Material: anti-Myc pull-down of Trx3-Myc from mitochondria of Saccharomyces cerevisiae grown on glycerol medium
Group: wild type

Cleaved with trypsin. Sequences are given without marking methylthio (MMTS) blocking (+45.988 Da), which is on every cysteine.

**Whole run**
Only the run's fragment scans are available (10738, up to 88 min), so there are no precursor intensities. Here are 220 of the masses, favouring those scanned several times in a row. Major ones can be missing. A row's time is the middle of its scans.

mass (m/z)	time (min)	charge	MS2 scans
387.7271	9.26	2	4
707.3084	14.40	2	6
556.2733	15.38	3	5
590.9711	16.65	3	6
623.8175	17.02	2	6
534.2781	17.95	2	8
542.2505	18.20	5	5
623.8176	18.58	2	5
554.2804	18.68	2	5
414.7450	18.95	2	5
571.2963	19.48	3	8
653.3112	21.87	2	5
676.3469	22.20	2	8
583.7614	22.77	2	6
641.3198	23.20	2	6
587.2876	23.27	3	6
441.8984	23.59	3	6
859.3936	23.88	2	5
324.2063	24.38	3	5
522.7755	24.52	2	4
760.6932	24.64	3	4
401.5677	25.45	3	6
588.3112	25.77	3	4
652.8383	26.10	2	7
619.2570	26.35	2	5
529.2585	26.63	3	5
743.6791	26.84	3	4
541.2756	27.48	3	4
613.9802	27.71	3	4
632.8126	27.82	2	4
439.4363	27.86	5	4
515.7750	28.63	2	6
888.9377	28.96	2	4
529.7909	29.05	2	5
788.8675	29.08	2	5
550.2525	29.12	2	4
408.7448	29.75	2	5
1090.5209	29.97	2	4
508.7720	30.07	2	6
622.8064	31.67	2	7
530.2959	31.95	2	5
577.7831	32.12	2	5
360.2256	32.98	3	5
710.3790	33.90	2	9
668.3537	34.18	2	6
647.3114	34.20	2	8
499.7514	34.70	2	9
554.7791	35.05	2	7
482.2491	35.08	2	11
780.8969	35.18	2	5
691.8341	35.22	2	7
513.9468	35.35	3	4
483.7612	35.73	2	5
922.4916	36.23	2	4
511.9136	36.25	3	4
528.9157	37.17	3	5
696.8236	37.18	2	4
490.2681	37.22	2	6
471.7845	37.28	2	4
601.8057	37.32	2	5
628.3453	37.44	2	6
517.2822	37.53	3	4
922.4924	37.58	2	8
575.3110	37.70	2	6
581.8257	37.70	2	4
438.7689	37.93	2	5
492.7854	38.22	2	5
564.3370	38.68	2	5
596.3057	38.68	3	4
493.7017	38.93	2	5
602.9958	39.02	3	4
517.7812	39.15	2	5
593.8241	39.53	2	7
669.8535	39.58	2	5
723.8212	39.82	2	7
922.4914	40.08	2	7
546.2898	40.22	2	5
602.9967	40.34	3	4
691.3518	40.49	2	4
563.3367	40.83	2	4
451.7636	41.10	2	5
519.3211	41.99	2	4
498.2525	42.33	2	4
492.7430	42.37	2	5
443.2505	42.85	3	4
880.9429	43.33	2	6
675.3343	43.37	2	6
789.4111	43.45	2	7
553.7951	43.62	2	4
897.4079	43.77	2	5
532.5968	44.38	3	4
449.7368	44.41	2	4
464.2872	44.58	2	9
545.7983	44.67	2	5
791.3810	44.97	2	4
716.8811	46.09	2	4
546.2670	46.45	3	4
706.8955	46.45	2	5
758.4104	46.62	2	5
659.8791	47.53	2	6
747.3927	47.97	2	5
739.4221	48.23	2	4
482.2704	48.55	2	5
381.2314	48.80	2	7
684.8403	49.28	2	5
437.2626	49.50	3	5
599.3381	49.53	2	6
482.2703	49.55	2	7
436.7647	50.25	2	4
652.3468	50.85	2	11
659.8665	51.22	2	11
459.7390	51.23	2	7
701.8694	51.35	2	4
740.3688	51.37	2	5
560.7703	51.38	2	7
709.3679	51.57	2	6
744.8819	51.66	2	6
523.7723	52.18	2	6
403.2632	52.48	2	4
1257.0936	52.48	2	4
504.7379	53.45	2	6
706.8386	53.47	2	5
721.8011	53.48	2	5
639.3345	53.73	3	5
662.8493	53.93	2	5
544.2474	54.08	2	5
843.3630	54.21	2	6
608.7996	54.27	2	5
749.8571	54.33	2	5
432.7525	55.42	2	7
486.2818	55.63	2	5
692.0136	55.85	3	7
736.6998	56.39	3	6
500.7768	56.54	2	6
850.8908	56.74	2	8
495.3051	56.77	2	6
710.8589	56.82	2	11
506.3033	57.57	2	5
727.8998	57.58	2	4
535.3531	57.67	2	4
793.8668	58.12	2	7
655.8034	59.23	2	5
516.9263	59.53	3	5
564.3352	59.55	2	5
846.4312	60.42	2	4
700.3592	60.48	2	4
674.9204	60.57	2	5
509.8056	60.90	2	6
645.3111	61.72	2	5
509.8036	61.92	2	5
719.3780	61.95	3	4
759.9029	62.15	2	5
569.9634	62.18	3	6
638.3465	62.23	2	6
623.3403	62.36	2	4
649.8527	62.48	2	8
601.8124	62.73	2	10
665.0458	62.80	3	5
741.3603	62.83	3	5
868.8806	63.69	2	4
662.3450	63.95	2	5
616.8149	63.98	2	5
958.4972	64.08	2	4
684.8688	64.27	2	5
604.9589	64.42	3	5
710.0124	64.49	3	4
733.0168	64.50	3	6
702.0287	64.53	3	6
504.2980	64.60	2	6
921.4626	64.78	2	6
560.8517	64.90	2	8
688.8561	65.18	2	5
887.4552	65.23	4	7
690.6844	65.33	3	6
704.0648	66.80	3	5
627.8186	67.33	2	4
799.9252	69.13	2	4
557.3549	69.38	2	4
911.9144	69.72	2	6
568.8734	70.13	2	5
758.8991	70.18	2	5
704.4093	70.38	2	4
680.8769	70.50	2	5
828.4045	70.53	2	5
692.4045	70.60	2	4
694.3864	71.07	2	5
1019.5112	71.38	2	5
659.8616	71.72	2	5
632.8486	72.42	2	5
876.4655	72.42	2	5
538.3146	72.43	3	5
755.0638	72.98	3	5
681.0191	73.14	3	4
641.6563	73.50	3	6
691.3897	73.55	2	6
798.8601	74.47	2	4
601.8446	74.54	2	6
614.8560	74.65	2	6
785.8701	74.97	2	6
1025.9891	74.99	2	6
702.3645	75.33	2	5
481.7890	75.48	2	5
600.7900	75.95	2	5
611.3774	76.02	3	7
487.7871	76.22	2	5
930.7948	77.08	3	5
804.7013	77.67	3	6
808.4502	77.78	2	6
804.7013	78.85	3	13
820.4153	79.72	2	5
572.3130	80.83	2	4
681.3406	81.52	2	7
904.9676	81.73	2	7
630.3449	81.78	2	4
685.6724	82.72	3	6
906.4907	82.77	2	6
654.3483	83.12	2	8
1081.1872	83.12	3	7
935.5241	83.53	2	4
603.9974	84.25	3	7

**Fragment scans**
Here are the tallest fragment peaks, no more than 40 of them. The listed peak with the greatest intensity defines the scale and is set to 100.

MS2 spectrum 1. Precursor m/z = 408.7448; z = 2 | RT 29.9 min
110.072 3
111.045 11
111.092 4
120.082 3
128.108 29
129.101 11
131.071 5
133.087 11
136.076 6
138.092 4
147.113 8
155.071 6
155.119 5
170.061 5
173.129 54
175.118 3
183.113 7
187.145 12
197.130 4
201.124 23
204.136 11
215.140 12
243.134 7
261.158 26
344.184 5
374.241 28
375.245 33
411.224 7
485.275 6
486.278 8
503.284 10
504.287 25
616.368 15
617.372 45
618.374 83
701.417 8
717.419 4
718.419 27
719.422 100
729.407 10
Interpretation: VTLELGGK
How sure: 0.99
Other possibilities: none
Source protein: Potassium-activated aldehyde dehydrogenase, mitochondrial (ALD4, P46367) (or a close relative)
Ions assigned: 147.113 is y1 | 204.136 is y2 | 261.158 is y3 | 374.241 is y4 | 503.284 is y5 | 616.368 is y6 | 717.419 is y7 | 201.124 is b2 | 485.275 is y5-H2O | 183.113 is b2-H2O | 173.129 is a2 | 344.184 is int. TLE

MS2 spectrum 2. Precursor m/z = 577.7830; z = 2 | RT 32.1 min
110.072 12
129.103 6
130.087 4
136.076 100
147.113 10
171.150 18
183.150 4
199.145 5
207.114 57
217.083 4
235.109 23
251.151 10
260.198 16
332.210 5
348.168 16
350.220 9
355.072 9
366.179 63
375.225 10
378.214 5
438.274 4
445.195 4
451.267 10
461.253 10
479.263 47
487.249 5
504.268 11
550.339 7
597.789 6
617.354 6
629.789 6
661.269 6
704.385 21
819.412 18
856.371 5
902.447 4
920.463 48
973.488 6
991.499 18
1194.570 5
Interpretation: YATDSIEDLK
How sure: 0.99
Other possibilities: none
Source protein: Meiotic sister chromatid recombination protein 1 (MSC1, Q03104)
Ions assigned: 147.113 is y1 | 260.198 is y2 | 375.225 is y3 | 504.268 is y4 | 617.354 is y5 | 704.385 is y6 | 819.412 is y7 | 920.463 is y8 | 991.499 is y9 | 235.109 is b2 | 129.103 is y1-H2O | 130.087 is y1-NH3 | 902.447 is y8-H2O | 973.488 is y9-H2O | 207.114 is a2 | 217.083 is int. TD | 445.195 is int. DSIE | 136.076 is Y immonium

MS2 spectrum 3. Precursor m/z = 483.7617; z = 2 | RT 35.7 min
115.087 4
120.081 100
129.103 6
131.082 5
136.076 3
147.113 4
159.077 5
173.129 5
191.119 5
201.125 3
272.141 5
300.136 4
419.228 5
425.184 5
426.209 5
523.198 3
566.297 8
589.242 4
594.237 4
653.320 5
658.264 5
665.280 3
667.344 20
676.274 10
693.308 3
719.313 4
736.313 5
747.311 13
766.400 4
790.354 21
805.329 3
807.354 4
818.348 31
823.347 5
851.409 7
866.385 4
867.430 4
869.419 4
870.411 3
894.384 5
Interpretation: VTLYLDDK
How sure: 0.90
Other possibilities: none
Source protein: Altered inheritance of mitochondria protein 23, mitochondrial (AIM23, P47015)
Ions assigned: 147.113 is y1 | 653.320 is y5 | 766.400 is y6 | 201.125 is b2 | 129.103 is y1-H2O | 173.129 is a2 | 136.076 is Y immonium

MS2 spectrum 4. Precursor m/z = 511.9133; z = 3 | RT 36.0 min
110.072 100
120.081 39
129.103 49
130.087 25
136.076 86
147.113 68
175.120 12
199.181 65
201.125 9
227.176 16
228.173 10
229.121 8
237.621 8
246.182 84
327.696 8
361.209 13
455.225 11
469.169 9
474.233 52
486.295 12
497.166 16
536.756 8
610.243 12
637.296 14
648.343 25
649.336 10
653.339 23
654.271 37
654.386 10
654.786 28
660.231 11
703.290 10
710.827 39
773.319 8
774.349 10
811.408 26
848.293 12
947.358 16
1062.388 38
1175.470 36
Interpretation: ILDEDHYGMVDVK
How sure: 0.99
Other possibilities: none
Source protein: Lon protease homolog, mitochondrial (PIM1, P36775)
Ions assigned: 147.113 is y1 | 246.182 is y2 | 361.209 is y3 | 648.343 is y6 | 811.408 is y7 | 710.827 is y12++ | 227.176 is b2 | 129.103 is y1-H2O | 130.087 is y1-NH3 | 228.173 is y2-H2O | 199.181 is a2 | 201.125 is int. LD-CO | 229.121 is int. LD | 497.166 is int. DEDH | 110.072 is H immonium | 136.076 is Y immonium

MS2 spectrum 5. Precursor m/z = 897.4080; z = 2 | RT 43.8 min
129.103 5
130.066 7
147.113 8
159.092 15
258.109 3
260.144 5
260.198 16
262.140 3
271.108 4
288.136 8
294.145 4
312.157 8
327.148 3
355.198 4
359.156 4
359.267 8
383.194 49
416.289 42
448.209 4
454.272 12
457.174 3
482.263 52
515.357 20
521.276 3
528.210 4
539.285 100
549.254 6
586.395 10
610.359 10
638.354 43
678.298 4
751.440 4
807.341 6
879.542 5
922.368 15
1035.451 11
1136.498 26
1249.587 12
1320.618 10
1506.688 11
Interpretation: WTGEALTIDEETGEDK
How sure: 0.99
Other possibilities: none
Source protein: Succinate dehydrogenase [ubiquinone] flavoprotein subunit 2, mitochondrial (YJL045W, P47052)
Ions assigned: 147.113 is y1 | 262.140 is y2 | 448.209 is y4 | 549.254 is y5 | 678.298 is y6 | 807.341 is y7 | 922.368 is y8 | 1035.451 is y9 | 1136.498 is y10 | 1249.587 is y11 | 1320.618 is y12 | 1506.688 is y14 | 288.136 is b2 | 129.103 is y1-H2O | 327.148 is b3-H2O | 260.144 is a2 | 258.109 is int. GEA | 359.156 is int. TGEA | 159.092 is W immonium

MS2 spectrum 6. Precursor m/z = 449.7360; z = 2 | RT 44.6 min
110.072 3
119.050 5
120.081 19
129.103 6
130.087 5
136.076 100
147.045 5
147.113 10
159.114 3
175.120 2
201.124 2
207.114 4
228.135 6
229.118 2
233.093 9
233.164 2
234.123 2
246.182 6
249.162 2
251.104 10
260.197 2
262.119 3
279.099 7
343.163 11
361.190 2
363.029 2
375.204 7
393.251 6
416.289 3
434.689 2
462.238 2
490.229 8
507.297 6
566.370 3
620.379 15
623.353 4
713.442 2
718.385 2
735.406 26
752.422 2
Interpretation: YDLNFVK
How sure: 0.99
Other possibilities: none
Source protein: Succinate--CoA ligase [ADP-forming] subunit beta, mitochondrial (LSC2, P53312)
Ions assigned: 147.113 is y1 | 246.182 is y2 | 393.251 is y3 | 507.297 is y4 | 620.379 is y5 | 735.406 is y6 | 279.099 is b2 | 129.103 is y1-H2O | 130.087 is y1-NH3 | 718.385 is y6-NH3 | 251.104 is a2 | 201.124 is int. DL-CO | 228.135 is int. LN | 229.118 is int. DL | 234.123 is int. NF-CO | 262.119 is int. NF | 343.163 is int. DLN | 361.190 is int. NFV | 375.204 is int. LNF | 490.229 is int. DLNF | 120.081 is F immonium | 136.076 is Y immonium

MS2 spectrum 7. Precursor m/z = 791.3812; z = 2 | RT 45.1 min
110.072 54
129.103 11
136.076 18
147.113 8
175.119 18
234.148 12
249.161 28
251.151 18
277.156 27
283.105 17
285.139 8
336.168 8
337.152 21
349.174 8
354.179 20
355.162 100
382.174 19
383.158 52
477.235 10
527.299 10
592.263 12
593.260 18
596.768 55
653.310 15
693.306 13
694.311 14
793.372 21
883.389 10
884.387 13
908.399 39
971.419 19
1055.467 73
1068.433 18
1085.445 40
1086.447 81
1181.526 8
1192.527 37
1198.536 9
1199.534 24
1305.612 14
Interpretation: YIIHFDSISSEDR
How sure: 0.99
Other possibilities: none
Source protein: Long-chain-fatty-acid--CoA ligase 1 (FAA1, P30624)
Ions assigned: 175.119 is y1 | 593.260 is y5 | 793.372 is y7 | 908.399 is y8 | 1055.467 is y9 | 1192.527 is y10 | 596.768 is y10++ | 1305.612 is y11 | 653.310 is y11++ | 277.156 is b2 | 527.299 is b4 | 249.161 is a2 | 251.151 is int. IH | 110.072 is H immonium | 136.076 is Y immonium

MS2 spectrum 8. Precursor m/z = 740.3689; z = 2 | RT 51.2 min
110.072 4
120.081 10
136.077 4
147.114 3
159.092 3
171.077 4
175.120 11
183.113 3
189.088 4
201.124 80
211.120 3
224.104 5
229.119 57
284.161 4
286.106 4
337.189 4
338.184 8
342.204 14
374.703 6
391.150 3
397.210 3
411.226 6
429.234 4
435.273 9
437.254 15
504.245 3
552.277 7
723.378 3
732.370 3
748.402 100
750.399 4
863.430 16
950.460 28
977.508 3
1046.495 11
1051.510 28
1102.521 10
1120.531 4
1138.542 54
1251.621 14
Interpretation: DILSTSDPVDVYR
How sure: 0.99
Other possibilities: none
Source protein: NADPH-dependent 1-acyldihydroxyacetone phosphate reductase (AYR1, P40471)
Ions assigned: 175.120 is y1 | 338.184 is y2 | 437.254 is y3 | 552.277 is y4 | 748.402 is y6 | 374.703 is y6++ | 863.430 is y7 | 950.460 is y8 | 1051.510 is y9 | 1138.542 is y10 | 1251.621 is y11 | 229.119 is b2 | 342.204 is b3 | 429.234 is b4 | 1120.531 is y10-H2O | 411.226 is b4-H2O | 201.124 is a2 | 171.077 is int. ST-H2O | 189.088 is int. ST | 391.150 is int. STSD | 136.077 is Y immonium

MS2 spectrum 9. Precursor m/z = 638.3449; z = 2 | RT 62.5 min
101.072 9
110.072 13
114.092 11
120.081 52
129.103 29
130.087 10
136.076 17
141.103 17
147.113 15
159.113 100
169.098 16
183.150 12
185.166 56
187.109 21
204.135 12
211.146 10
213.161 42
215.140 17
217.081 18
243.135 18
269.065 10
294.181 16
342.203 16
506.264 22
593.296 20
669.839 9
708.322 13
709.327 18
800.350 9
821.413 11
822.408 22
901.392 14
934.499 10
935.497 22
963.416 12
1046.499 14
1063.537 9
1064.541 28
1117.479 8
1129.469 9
Interpretation: VLELLDSPDFK
How sure: 0.99
Other possibilities: none
Source protein: Small ribosomal subunit protein uS10m (RSM10, Q03201)
Ions assigned: 147.113 is y1 | 294.181 is y2 | 506.264 is y4 | 593.296 is y5 | 708.322 is y6 | 821.413 is y7 | 934.499 is y8 | 1063.537 is y9 | 213.161 is b2 | 342.203 is b3 | 129.103 is y1-H2O | 130.087 is y1-NH3 | 1046.499 is y9-NH3 | 185.166 is a2 | 120.081 is F immonium

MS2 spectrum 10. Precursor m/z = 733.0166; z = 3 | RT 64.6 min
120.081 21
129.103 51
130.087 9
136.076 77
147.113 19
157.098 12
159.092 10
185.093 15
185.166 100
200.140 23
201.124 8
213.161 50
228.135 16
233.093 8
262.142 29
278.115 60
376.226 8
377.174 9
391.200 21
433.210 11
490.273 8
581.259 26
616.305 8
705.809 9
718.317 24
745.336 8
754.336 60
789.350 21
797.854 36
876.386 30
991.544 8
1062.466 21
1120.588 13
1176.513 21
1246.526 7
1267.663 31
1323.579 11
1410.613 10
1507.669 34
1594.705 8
Interpretation: LVYNLSPSFNWSAHGFDDK
How sure: 0.99
Other possibilities: none
Source protein: Mitochondrial 2-methylisocitrate lyase ICL2 (ICL2, Q12031)
Ions assigned: 147.113 is y1 | 262.142 is y2 | 581.259 is y5 | 718.317 is y6 | 789.350 is y7 | 876.386 is y8 | 1062.466 is y9 | 1176.513 is y10 | 1323.579 is y11 | 1410.613 is y12 | 705.809 is y12++ | 1507.669 is y13 | 754.336 is y13++ | 1594.705 is y14 | 797.854 is y14++ | 213.161 is b2 | 376.226 is b3 | 490.273 is b4 | 129.103 is y1-H2O | 130.087 is y1-NH3 | 745.336 is y13-H2O++ | 185.166 is a2 | 157.098 is int. SP-CO | 185.093 is int. SP | 200.140 is int. NL-CO | 201.124 is int. LS | 228.135 is int. NL | 278.115 is int. YN | 391.200 is int. YNL | 120.081 is F immonium | 136.076 is Y immonium | 159.092 is W immonium

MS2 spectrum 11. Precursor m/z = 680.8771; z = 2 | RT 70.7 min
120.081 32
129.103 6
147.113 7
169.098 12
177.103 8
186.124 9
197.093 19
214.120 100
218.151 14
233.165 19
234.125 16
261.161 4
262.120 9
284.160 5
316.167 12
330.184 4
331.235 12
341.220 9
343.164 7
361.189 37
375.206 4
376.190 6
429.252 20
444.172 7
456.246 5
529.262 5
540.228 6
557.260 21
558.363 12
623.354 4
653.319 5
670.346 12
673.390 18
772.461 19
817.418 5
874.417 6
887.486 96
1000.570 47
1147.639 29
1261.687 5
Interpretation: VNFIDVDNLIAK
How sure: 0.99
Other possibilities: none
Source protein: Small ribosomal subunit protein mS26 (PET123, P17558)
Ions assigned: 147.113 is y1 | 218.151 is y2 | 331.235 is y3 | 558.363 is y5 | 673.390 is y6 | 772.461 is y7 | 887.486 is y8 | 1000.570 is y9 | 1147.639 is y10 | 1261.687 is y11 | 214.120 is b2 | 361.189 is b3 | 129.103 is y1-H2O | 197.093 is b2-NH3 | 186.124 is a2 | 233.165 is int. FI-CO | 234.125 is int. NF-CO | 261.161 is int. FI | 262.120 is int. NF | 341.220 is int. NLI | 343.164 is int. DNL | 375.206 is int. NFI | 376.190 is int. FID | 444.172 is int. DVDN | 456.246 is int. DNLI | 120.081 is F immonium

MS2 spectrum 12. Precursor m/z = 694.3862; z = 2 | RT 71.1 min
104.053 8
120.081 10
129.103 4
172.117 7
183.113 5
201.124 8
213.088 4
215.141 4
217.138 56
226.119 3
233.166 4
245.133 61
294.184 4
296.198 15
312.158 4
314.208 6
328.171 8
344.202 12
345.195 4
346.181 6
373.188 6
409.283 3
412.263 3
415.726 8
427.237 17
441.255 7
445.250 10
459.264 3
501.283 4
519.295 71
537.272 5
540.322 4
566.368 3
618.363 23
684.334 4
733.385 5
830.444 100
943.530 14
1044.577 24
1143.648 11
Interpretation: MLVTLPDVPGAFK
How sure: 0.99
Other possibilities: none
Source protein: Threonine dehydratase, mitochondrial (ILV1, P00927)
Ions assigned: 294.184 is y2 | 519.295 is y5 | 618.363 is y6 | 733.385 is y7 | 830.444 is y8 | 415.726 is y8++ | 943.530 is y9 | 1044.577 is y10 | 1143.648 is y11 | 245.133 is b2 | 344.202 is b3 | 445.250 is b4 | 129.103 is y1-H2O | 427.237 is b4-H2O | 540.322 is b5-H2O | 217.138 is a2 | 183.113 is int. VT-H2O | 201.124 is int. VT | 213.088 is int. PD | 215.141 is int. TL | 226.119 is int. PGA | 296.198 is int. LVT-H2O | 312.158 is int. PDV | 314.208 is int. LVT | 373.188 is int. PGAF | 537.272 is int. PDVPGA | 104.053 is M immonium | 120.081 is F immonium

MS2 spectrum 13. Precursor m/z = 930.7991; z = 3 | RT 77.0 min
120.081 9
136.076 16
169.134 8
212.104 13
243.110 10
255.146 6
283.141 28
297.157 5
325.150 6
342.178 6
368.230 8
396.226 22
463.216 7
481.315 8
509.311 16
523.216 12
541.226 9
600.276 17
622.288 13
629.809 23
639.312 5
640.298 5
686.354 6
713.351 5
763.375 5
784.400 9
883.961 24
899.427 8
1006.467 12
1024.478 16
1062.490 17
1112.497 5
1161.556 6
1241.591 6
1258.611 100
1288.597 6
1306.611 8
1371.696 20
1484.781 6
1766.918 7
Interpretation: QNVDTVFGYPGGAILPVYDAIHNSDK
How sure: 0.99
Other possibilities: none
Source protein: Acetolactate synthase catalytic subunit, mitochondrial (ILV2, P07342)
Ions assigned: 463.216 is y4 | 600.276 is y5 | 784.400 is y7 | 899.427 is y8 | 1062.490 is y9 | 1161.556 is y10 | 1258.611 is y11 | 629.809 is y11++ | 1371.696 is y12 | 686.354 is y12++ | 1484.781 is y13 | 1766.918 is y17 | 883.961 is y17++ | 243.110 is b2 | 342.178 is b3 | 1024.478 is b9 | 1306.611 is b13 | 1241.591 is y11-NH3 | 325.150 is b3-NH3 | 541.226 is b5-NH3 | 639.312 is b6-H2O | 640.298 is b6-NH3 | 1006.467 is b9-H2O | 1288.597 is b13-H2O | 212.104 is int. PGG | 283.141 is int. PGGA | 396.226 is int. PGGAI | 509.311 is int. PGGAIL | 120.081 is F immonium | 136.076 is Y immonium

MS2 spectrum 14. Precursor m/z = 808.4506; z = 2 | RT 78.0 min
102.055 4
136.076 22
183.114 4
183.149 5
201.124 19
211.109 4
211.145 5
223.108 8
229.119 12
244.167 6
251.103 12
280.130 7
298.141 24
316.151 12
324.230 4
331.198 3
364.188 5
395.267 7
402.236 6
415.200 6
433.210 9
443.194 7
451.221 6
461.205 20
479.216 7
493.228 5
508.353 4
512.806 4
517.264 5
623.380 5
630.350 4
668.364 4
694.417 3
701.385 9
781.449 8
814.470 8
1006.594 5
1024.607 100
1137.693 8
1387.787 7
Interpretation: EVSYIPLLAIDASPK
How sure: 0.99
Other possibilities: none
Source protein: Small ribosomal subunit protein mS43 (MRP1, P10662)
Ions assigned: 244.167 is y2 | 331.198 is y3 | 402.236 is y4 | 517.264 is y5 | 630.350 is y6 | 701.385 is y7 | 814.470 is y8 | 1024.607 is y10 | 512.806 is y10++ | 1137.693 is y11 | 1387.787 is y13 | 229.119 is b2 | 316.151 is b3 | 479.216 is b4 | 1006.594 is y10-H2O | 211.109 is b2-H2O | 298.141 is b3-H2O | 461.205 is b4-H2O | 102.055 is a1 | 201.124 is a2 | 451.221 is a4 | 183.149 is int. IP-CO | 211.145 is int. IP | 223.108 is int. SY-CO | 251.103 is int. SY | 324.230 is int. IPL | 364.188 is int. SYI | 395.267 is int. PLLA | 508.353 is int. PLLAI | 623.380 is int. PLLAID | 136.076 is Y immonium

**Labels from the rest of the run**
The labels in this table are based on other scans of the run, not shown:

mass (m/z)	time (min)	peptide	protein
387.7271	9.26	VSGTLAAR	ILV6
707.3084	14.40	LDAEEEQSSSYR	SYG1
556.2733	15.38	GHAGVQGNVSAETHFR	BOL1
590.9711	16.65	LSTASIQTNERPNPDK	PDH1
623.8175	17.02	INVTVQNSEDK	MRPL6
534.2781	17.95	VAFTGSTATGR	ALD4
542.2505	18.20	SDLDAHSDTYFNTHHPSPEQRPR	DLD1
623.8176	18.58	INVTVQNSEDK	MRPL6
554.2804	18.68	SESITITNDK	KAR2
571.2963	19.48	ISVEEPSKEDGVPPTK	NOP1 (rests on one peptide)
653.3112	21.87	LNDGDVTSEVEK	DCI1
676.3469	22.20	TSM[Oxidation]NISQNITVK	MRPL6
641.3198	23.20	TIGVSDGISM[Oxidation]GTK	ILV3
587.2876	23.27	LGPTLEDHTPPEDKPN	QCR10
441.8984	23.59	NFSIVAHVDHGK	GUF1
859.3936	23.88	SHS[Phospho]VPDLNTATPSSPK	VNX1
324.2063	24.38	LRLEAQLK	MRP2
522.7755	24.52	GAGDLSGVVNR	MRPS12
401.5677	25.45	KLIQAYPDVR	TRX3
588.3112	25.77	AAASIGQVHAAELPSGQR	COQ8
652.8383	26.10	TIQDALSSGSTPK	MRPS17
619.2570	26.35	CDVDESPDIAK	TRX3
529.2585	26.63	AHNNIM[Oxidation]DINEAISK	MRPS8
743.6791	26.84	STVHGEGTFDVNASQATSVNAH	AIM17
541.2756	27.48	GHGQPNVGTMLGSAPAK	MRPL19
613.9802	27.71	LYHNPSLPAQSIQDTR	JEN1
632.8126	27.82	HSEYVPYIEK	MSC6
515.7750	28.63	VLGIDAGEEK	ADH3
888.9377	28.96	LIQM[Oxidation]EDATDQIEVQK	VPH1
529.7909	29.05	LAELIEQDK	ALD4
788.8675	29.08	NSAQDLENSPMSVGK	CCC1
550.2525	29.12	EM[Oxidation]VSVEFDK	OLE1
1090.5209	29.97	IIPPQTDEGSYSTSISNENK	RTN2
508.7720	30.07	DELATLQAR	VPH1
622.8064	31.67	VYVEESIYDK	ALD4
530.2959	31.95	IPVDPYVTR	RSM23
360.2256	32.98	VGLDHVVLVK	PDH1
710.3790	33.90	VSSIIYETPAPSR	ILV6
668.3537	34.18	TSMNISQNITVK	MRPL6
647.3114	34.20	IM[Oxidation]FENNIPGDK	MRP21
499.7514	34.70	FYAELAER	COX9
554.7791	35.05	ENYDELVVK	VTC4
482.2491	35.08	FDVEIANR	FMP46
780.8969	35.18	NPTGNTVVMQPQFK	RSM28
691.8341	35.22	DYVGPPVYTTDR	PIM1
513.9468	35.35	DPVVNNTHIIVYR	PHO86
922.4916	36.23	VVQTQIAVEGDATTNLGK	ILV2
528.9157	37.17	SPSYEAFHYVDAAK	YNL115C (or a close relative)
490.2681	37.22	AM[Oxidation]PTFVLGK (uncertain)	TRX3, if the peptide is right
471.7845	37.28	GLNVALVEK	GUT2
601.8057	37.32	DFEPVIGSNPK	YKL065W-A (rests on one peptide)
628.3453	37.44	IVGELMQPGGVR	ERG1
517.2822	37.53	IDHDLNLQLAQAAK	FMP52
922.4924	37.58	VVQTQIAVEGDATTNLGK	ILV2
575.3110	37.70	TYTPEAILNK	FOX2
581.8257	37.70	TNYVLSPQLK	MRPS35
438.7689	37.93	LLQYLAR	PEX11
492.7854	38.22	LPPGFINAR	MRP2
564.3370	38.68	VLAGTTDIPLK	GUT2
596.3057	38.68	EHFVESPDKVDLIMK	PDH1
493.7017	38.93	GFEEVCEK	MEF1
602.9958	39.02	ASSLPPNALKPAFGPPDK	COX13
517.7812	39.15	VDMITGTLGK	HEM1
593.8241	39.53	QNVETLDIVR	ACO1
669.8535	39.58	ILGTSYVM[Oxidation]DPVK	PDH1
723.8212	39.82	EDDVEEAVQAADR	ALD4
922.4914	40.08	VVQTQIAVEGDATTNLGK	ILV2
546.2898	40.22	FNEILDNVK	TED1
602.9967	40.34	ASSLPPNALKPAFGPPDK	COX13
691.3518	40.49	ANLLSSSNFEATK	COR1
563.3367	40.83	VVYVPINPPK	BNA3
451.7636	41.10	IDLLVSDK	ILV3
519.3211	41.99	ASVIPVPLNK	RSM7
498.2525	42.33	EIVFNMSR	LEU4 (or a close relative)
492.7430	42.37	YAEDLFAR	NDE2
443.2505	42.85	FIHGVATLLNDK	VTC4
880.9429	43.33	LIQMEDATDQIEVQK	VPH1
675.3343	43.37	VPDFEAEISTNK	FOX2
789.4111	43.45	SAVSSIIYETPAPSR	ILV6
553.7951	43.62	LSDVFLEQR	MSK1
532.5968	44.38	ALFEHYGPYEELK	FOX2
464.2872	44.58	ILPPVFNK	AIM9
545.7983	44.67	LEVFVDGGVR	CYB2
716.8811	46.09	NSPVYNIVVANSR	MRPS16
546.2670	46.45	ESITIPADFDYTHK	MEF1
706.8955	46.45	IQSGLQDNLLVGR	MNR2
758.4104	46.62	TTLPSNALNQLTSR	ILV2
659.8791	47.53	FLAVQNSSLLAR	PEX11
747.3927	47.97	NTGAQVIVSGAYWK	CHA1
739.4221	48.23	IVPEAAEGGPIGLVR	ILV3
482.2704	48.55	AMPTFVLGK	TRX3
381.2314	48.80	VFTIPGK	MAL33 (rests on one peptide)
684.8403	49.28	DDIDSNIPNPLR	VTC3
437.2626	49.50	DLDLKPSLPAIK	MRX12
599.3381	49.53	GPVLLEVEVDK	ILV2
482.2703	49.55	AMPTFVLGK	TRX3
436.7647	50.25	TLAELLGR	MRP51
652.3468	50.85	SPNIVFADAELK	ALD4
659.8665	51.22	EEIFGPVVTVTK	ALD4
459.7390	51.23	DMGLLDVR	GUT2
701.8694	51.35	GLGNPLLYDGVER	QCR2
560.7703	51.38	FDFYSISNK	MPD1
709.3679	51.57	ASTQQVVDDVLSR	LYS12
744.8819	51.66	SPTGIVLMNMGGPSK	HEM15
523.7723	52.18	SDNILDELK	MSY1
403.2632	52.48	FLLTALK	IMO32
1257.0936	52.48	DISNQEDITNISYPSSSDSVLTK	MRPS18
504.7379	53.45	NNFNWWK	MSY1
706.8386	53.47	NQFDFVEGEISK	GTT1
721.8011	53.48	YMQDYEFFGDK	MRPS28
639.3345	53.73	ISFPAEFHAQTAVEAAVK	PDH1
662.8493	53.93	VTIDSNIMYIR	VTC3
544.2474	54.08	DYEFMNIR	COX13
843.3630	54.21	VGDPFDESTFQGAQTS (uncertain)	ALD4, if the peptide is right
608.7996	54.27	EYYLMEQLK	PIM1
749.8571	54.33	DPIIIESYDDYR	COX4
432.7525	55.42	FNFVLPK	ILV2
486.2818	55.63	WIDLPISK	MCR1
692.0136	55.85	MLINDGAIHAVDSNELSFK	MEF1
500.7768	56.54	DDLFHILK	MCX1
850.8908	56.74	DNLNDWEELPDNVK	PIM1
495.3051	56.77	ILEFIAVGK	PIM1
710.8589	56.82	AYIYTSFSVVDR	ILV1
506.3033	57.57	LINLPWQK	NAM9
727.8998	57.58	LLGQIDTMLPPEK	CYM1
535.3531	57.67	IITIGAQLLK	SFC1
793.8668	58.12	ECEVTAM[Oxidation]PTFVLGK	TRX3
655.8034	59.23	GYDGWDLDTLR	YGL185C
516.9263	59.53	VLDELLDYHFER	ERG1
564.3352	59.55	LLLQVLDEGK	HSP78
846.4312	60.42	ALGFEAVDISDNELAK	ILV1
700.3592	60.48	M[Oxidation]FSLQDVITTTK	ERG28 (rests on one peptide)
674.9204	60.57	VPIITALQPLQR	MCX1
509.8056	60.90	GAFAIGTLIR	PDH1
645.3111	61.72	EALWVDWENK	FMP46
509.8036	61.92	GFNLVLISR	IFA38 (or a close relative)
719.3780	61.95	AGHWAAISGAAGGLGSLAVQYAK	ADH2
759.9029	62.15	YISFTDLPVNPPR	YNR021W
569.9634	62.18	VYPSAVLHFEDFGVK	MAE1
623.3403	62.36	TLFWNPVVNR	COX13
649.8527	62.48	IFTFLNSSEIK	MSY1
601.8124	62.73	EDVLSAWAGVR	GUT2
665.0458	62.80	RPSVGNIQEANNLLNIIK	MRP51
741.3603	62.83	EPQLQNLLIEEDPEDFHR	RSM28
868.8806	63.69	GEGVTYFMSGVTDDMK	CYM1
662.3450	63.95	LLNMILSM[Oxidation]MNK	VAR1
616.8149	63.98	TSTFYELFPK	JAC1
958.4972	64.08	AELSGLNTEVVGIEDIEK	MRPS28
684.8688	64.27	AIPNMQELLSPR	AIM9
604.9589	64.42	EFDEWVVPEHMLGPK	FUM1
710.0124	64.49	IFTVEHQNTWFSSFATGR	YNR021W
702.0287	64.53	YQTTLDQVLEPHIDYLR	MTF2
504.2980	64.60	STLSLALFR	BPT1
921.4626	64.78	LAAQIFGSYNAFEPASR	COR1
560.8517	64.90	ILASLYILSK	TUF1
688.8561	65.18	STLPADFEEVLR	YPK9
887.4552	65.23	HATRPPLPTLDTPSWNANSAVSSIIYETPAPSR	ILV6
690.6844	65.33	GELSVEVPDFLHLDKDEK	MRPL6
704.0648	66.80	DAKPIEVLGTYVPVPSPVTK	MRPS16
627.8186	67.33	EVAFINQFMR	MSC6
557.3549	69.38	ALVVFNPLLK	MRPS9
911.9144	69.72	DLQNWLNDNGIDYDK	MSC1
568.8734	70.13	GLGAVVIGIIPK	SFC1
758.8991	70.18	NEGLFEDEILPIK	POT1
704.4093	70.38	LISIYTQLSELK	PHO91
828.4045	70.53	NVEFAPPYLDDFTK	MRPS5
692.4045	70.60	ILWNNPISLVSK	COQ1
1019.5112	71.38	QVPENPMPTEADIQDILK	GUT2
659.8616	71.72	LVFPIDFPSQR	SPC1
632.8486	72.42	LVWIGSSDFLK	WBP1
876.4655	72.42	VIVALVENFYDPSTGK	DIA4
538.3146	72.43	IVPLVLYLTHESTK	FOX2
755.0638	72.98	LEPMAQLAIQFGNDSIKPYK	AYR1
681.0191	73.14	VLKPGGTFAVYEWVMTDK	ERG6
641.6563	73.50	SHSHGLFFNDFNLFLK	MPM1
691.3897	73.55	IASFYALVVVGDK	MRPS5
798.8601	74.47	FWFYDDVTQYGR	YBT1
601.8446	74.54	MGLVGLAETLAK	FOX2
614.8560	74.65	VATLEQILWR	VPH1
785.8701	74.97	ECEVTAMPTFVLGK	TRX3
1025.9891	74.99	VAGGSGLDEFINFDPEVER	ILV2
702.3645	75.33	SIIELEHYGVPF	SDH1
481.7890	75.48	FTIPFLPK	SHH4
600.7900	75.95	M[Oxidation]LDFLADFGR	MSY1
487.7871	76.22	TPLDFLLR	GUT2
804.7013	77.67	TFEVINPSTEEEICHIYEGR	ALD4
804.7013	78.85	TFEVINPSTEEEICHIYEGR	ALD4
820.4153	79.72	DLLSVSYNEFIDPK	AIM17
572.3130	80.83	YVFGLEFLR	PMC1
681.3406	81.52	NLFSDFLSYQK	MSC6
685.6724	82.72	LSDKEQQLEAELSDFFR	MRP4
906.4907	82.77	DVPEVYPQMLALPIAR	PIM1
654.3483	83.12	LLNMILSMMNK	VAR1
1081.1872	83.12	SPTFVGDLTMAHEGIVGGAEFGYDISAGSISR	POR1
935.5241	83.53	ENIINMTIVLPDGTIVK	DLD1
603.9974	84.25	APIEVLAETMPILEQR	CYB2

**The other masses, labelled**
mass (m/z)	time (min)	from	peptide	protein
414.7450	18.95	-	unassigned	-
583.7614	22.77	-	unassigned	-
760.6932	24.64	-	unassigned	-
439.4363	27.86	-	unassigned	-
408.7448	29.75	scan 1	VTLELGGK	ALD4 (or a close relative)
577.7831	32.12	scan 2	YATDSIEDLK	MSC1
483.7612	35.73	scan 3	VTLYLDDK	AIM23
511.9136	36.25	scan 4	ILDEDHYGMVDVK	PIM1
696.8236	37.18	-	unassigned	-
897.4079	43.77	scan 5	WTGEALTIDEETGEDK	YJL045W
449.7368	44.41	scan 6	YDLNFVK	LSC2
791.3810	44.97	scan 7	YIIHFDSISSEDR	FAA1
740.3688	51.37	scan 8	DILSTSDPVDVYR	AYR1
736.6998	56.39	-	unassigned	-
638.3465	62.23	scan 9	VLELLDSPDFK	RSM10
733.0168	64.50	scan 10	LVYNLSPSFNWSAHGFDDK	ICL2
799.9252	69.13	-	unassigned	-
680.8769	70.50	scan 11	VNFIDVDNLIAK	PET123
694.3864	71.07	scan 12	MLVTLPDVPGAFK	ILV1
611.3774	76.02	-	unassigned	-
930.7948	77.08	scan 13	QNVDTVFGYPGGAILPVYDAIHNSDK	ILV2
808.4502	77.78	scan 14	EVSYIPLLAIDASPK	MRP1
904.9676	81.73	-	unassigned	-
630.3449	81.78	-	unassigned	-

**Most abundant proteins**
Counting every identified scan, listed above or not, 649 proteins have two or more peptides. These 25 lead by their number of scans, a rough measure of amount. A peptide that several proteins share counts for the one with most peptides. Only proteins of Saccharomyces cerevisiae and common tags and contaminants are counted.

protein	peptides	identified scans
Potassium-activated aldehyde dehydrogenase, mitochondrial (ALD4, P46367)	57	264
Acetolactate synthase small subunit, mitochondrial (ILV6, P25605)	45	196
Dihydroxy-acid dehydratase, mitochondrial (ILV3, P39522)	38	172
Threonine dehydratase, mitochondrial (ILV1, P00927)	29	168
Thioredoxin-3, mitochondrial (TRX3, P25372)	19	139
Acetolactate synthase catalytic subunit, mitochondrial (ILV2, P07342)	33	123
Glycerol-3-phosphate dehydrogenase, mitochondrial (GUT2, P32191)	28	107
Heat shock protein 60, mitochondrial (HSP60, P19882)	23	106
Flavohemoprotein (YHB1, P39676)	21	101
2-isopropylmalate synthase (LEU4, P06208)	25	95
Peroxisomal hydratase-dehydrogenase-epimerase (FOX2, Q02207)	34	94
Lon protease homolog, mitochondrial (PIM1, P36775)	32	93
Import motor subunit, mitochondrial (SSC1, P0CS90)	22	90
ATP synthase subunit alpha, mitochondrial (ATP1, P07251)	25	89
V-type proton ATPase subunit a, vacuolar isoform (VPH1, P32563)	21	88
NAD-dependent malic enzyme, mitochondrial (MAE1, P36013)	29	86
Non-selective voltage-gated ion channel 1 (POR1, P04840)	14	81
Aconitate hydratase, mitochondrial (ACO1, P19414)	21	72
Sterol 24-C-methyltransferase ERG6 (ERG6, P25087)	19	70
Long-chain-fatty-acid--CoA ligase 1 (FAA1, P30624)	26	69
ATP synthase subunit beta, mitochondrial (ATP2, P00830)	24	69
Probable 2-methylcitrate dehydratase (PDH1, Q12428)	22	69
Elongation factor 1-alpha (TEF1, P02994)	17	69
Heat shock protein 78, mitochondrial (HSP78, P33416)	31	67
Elongation factor Tu, mitochondrial (TUF1, P02992)	21	65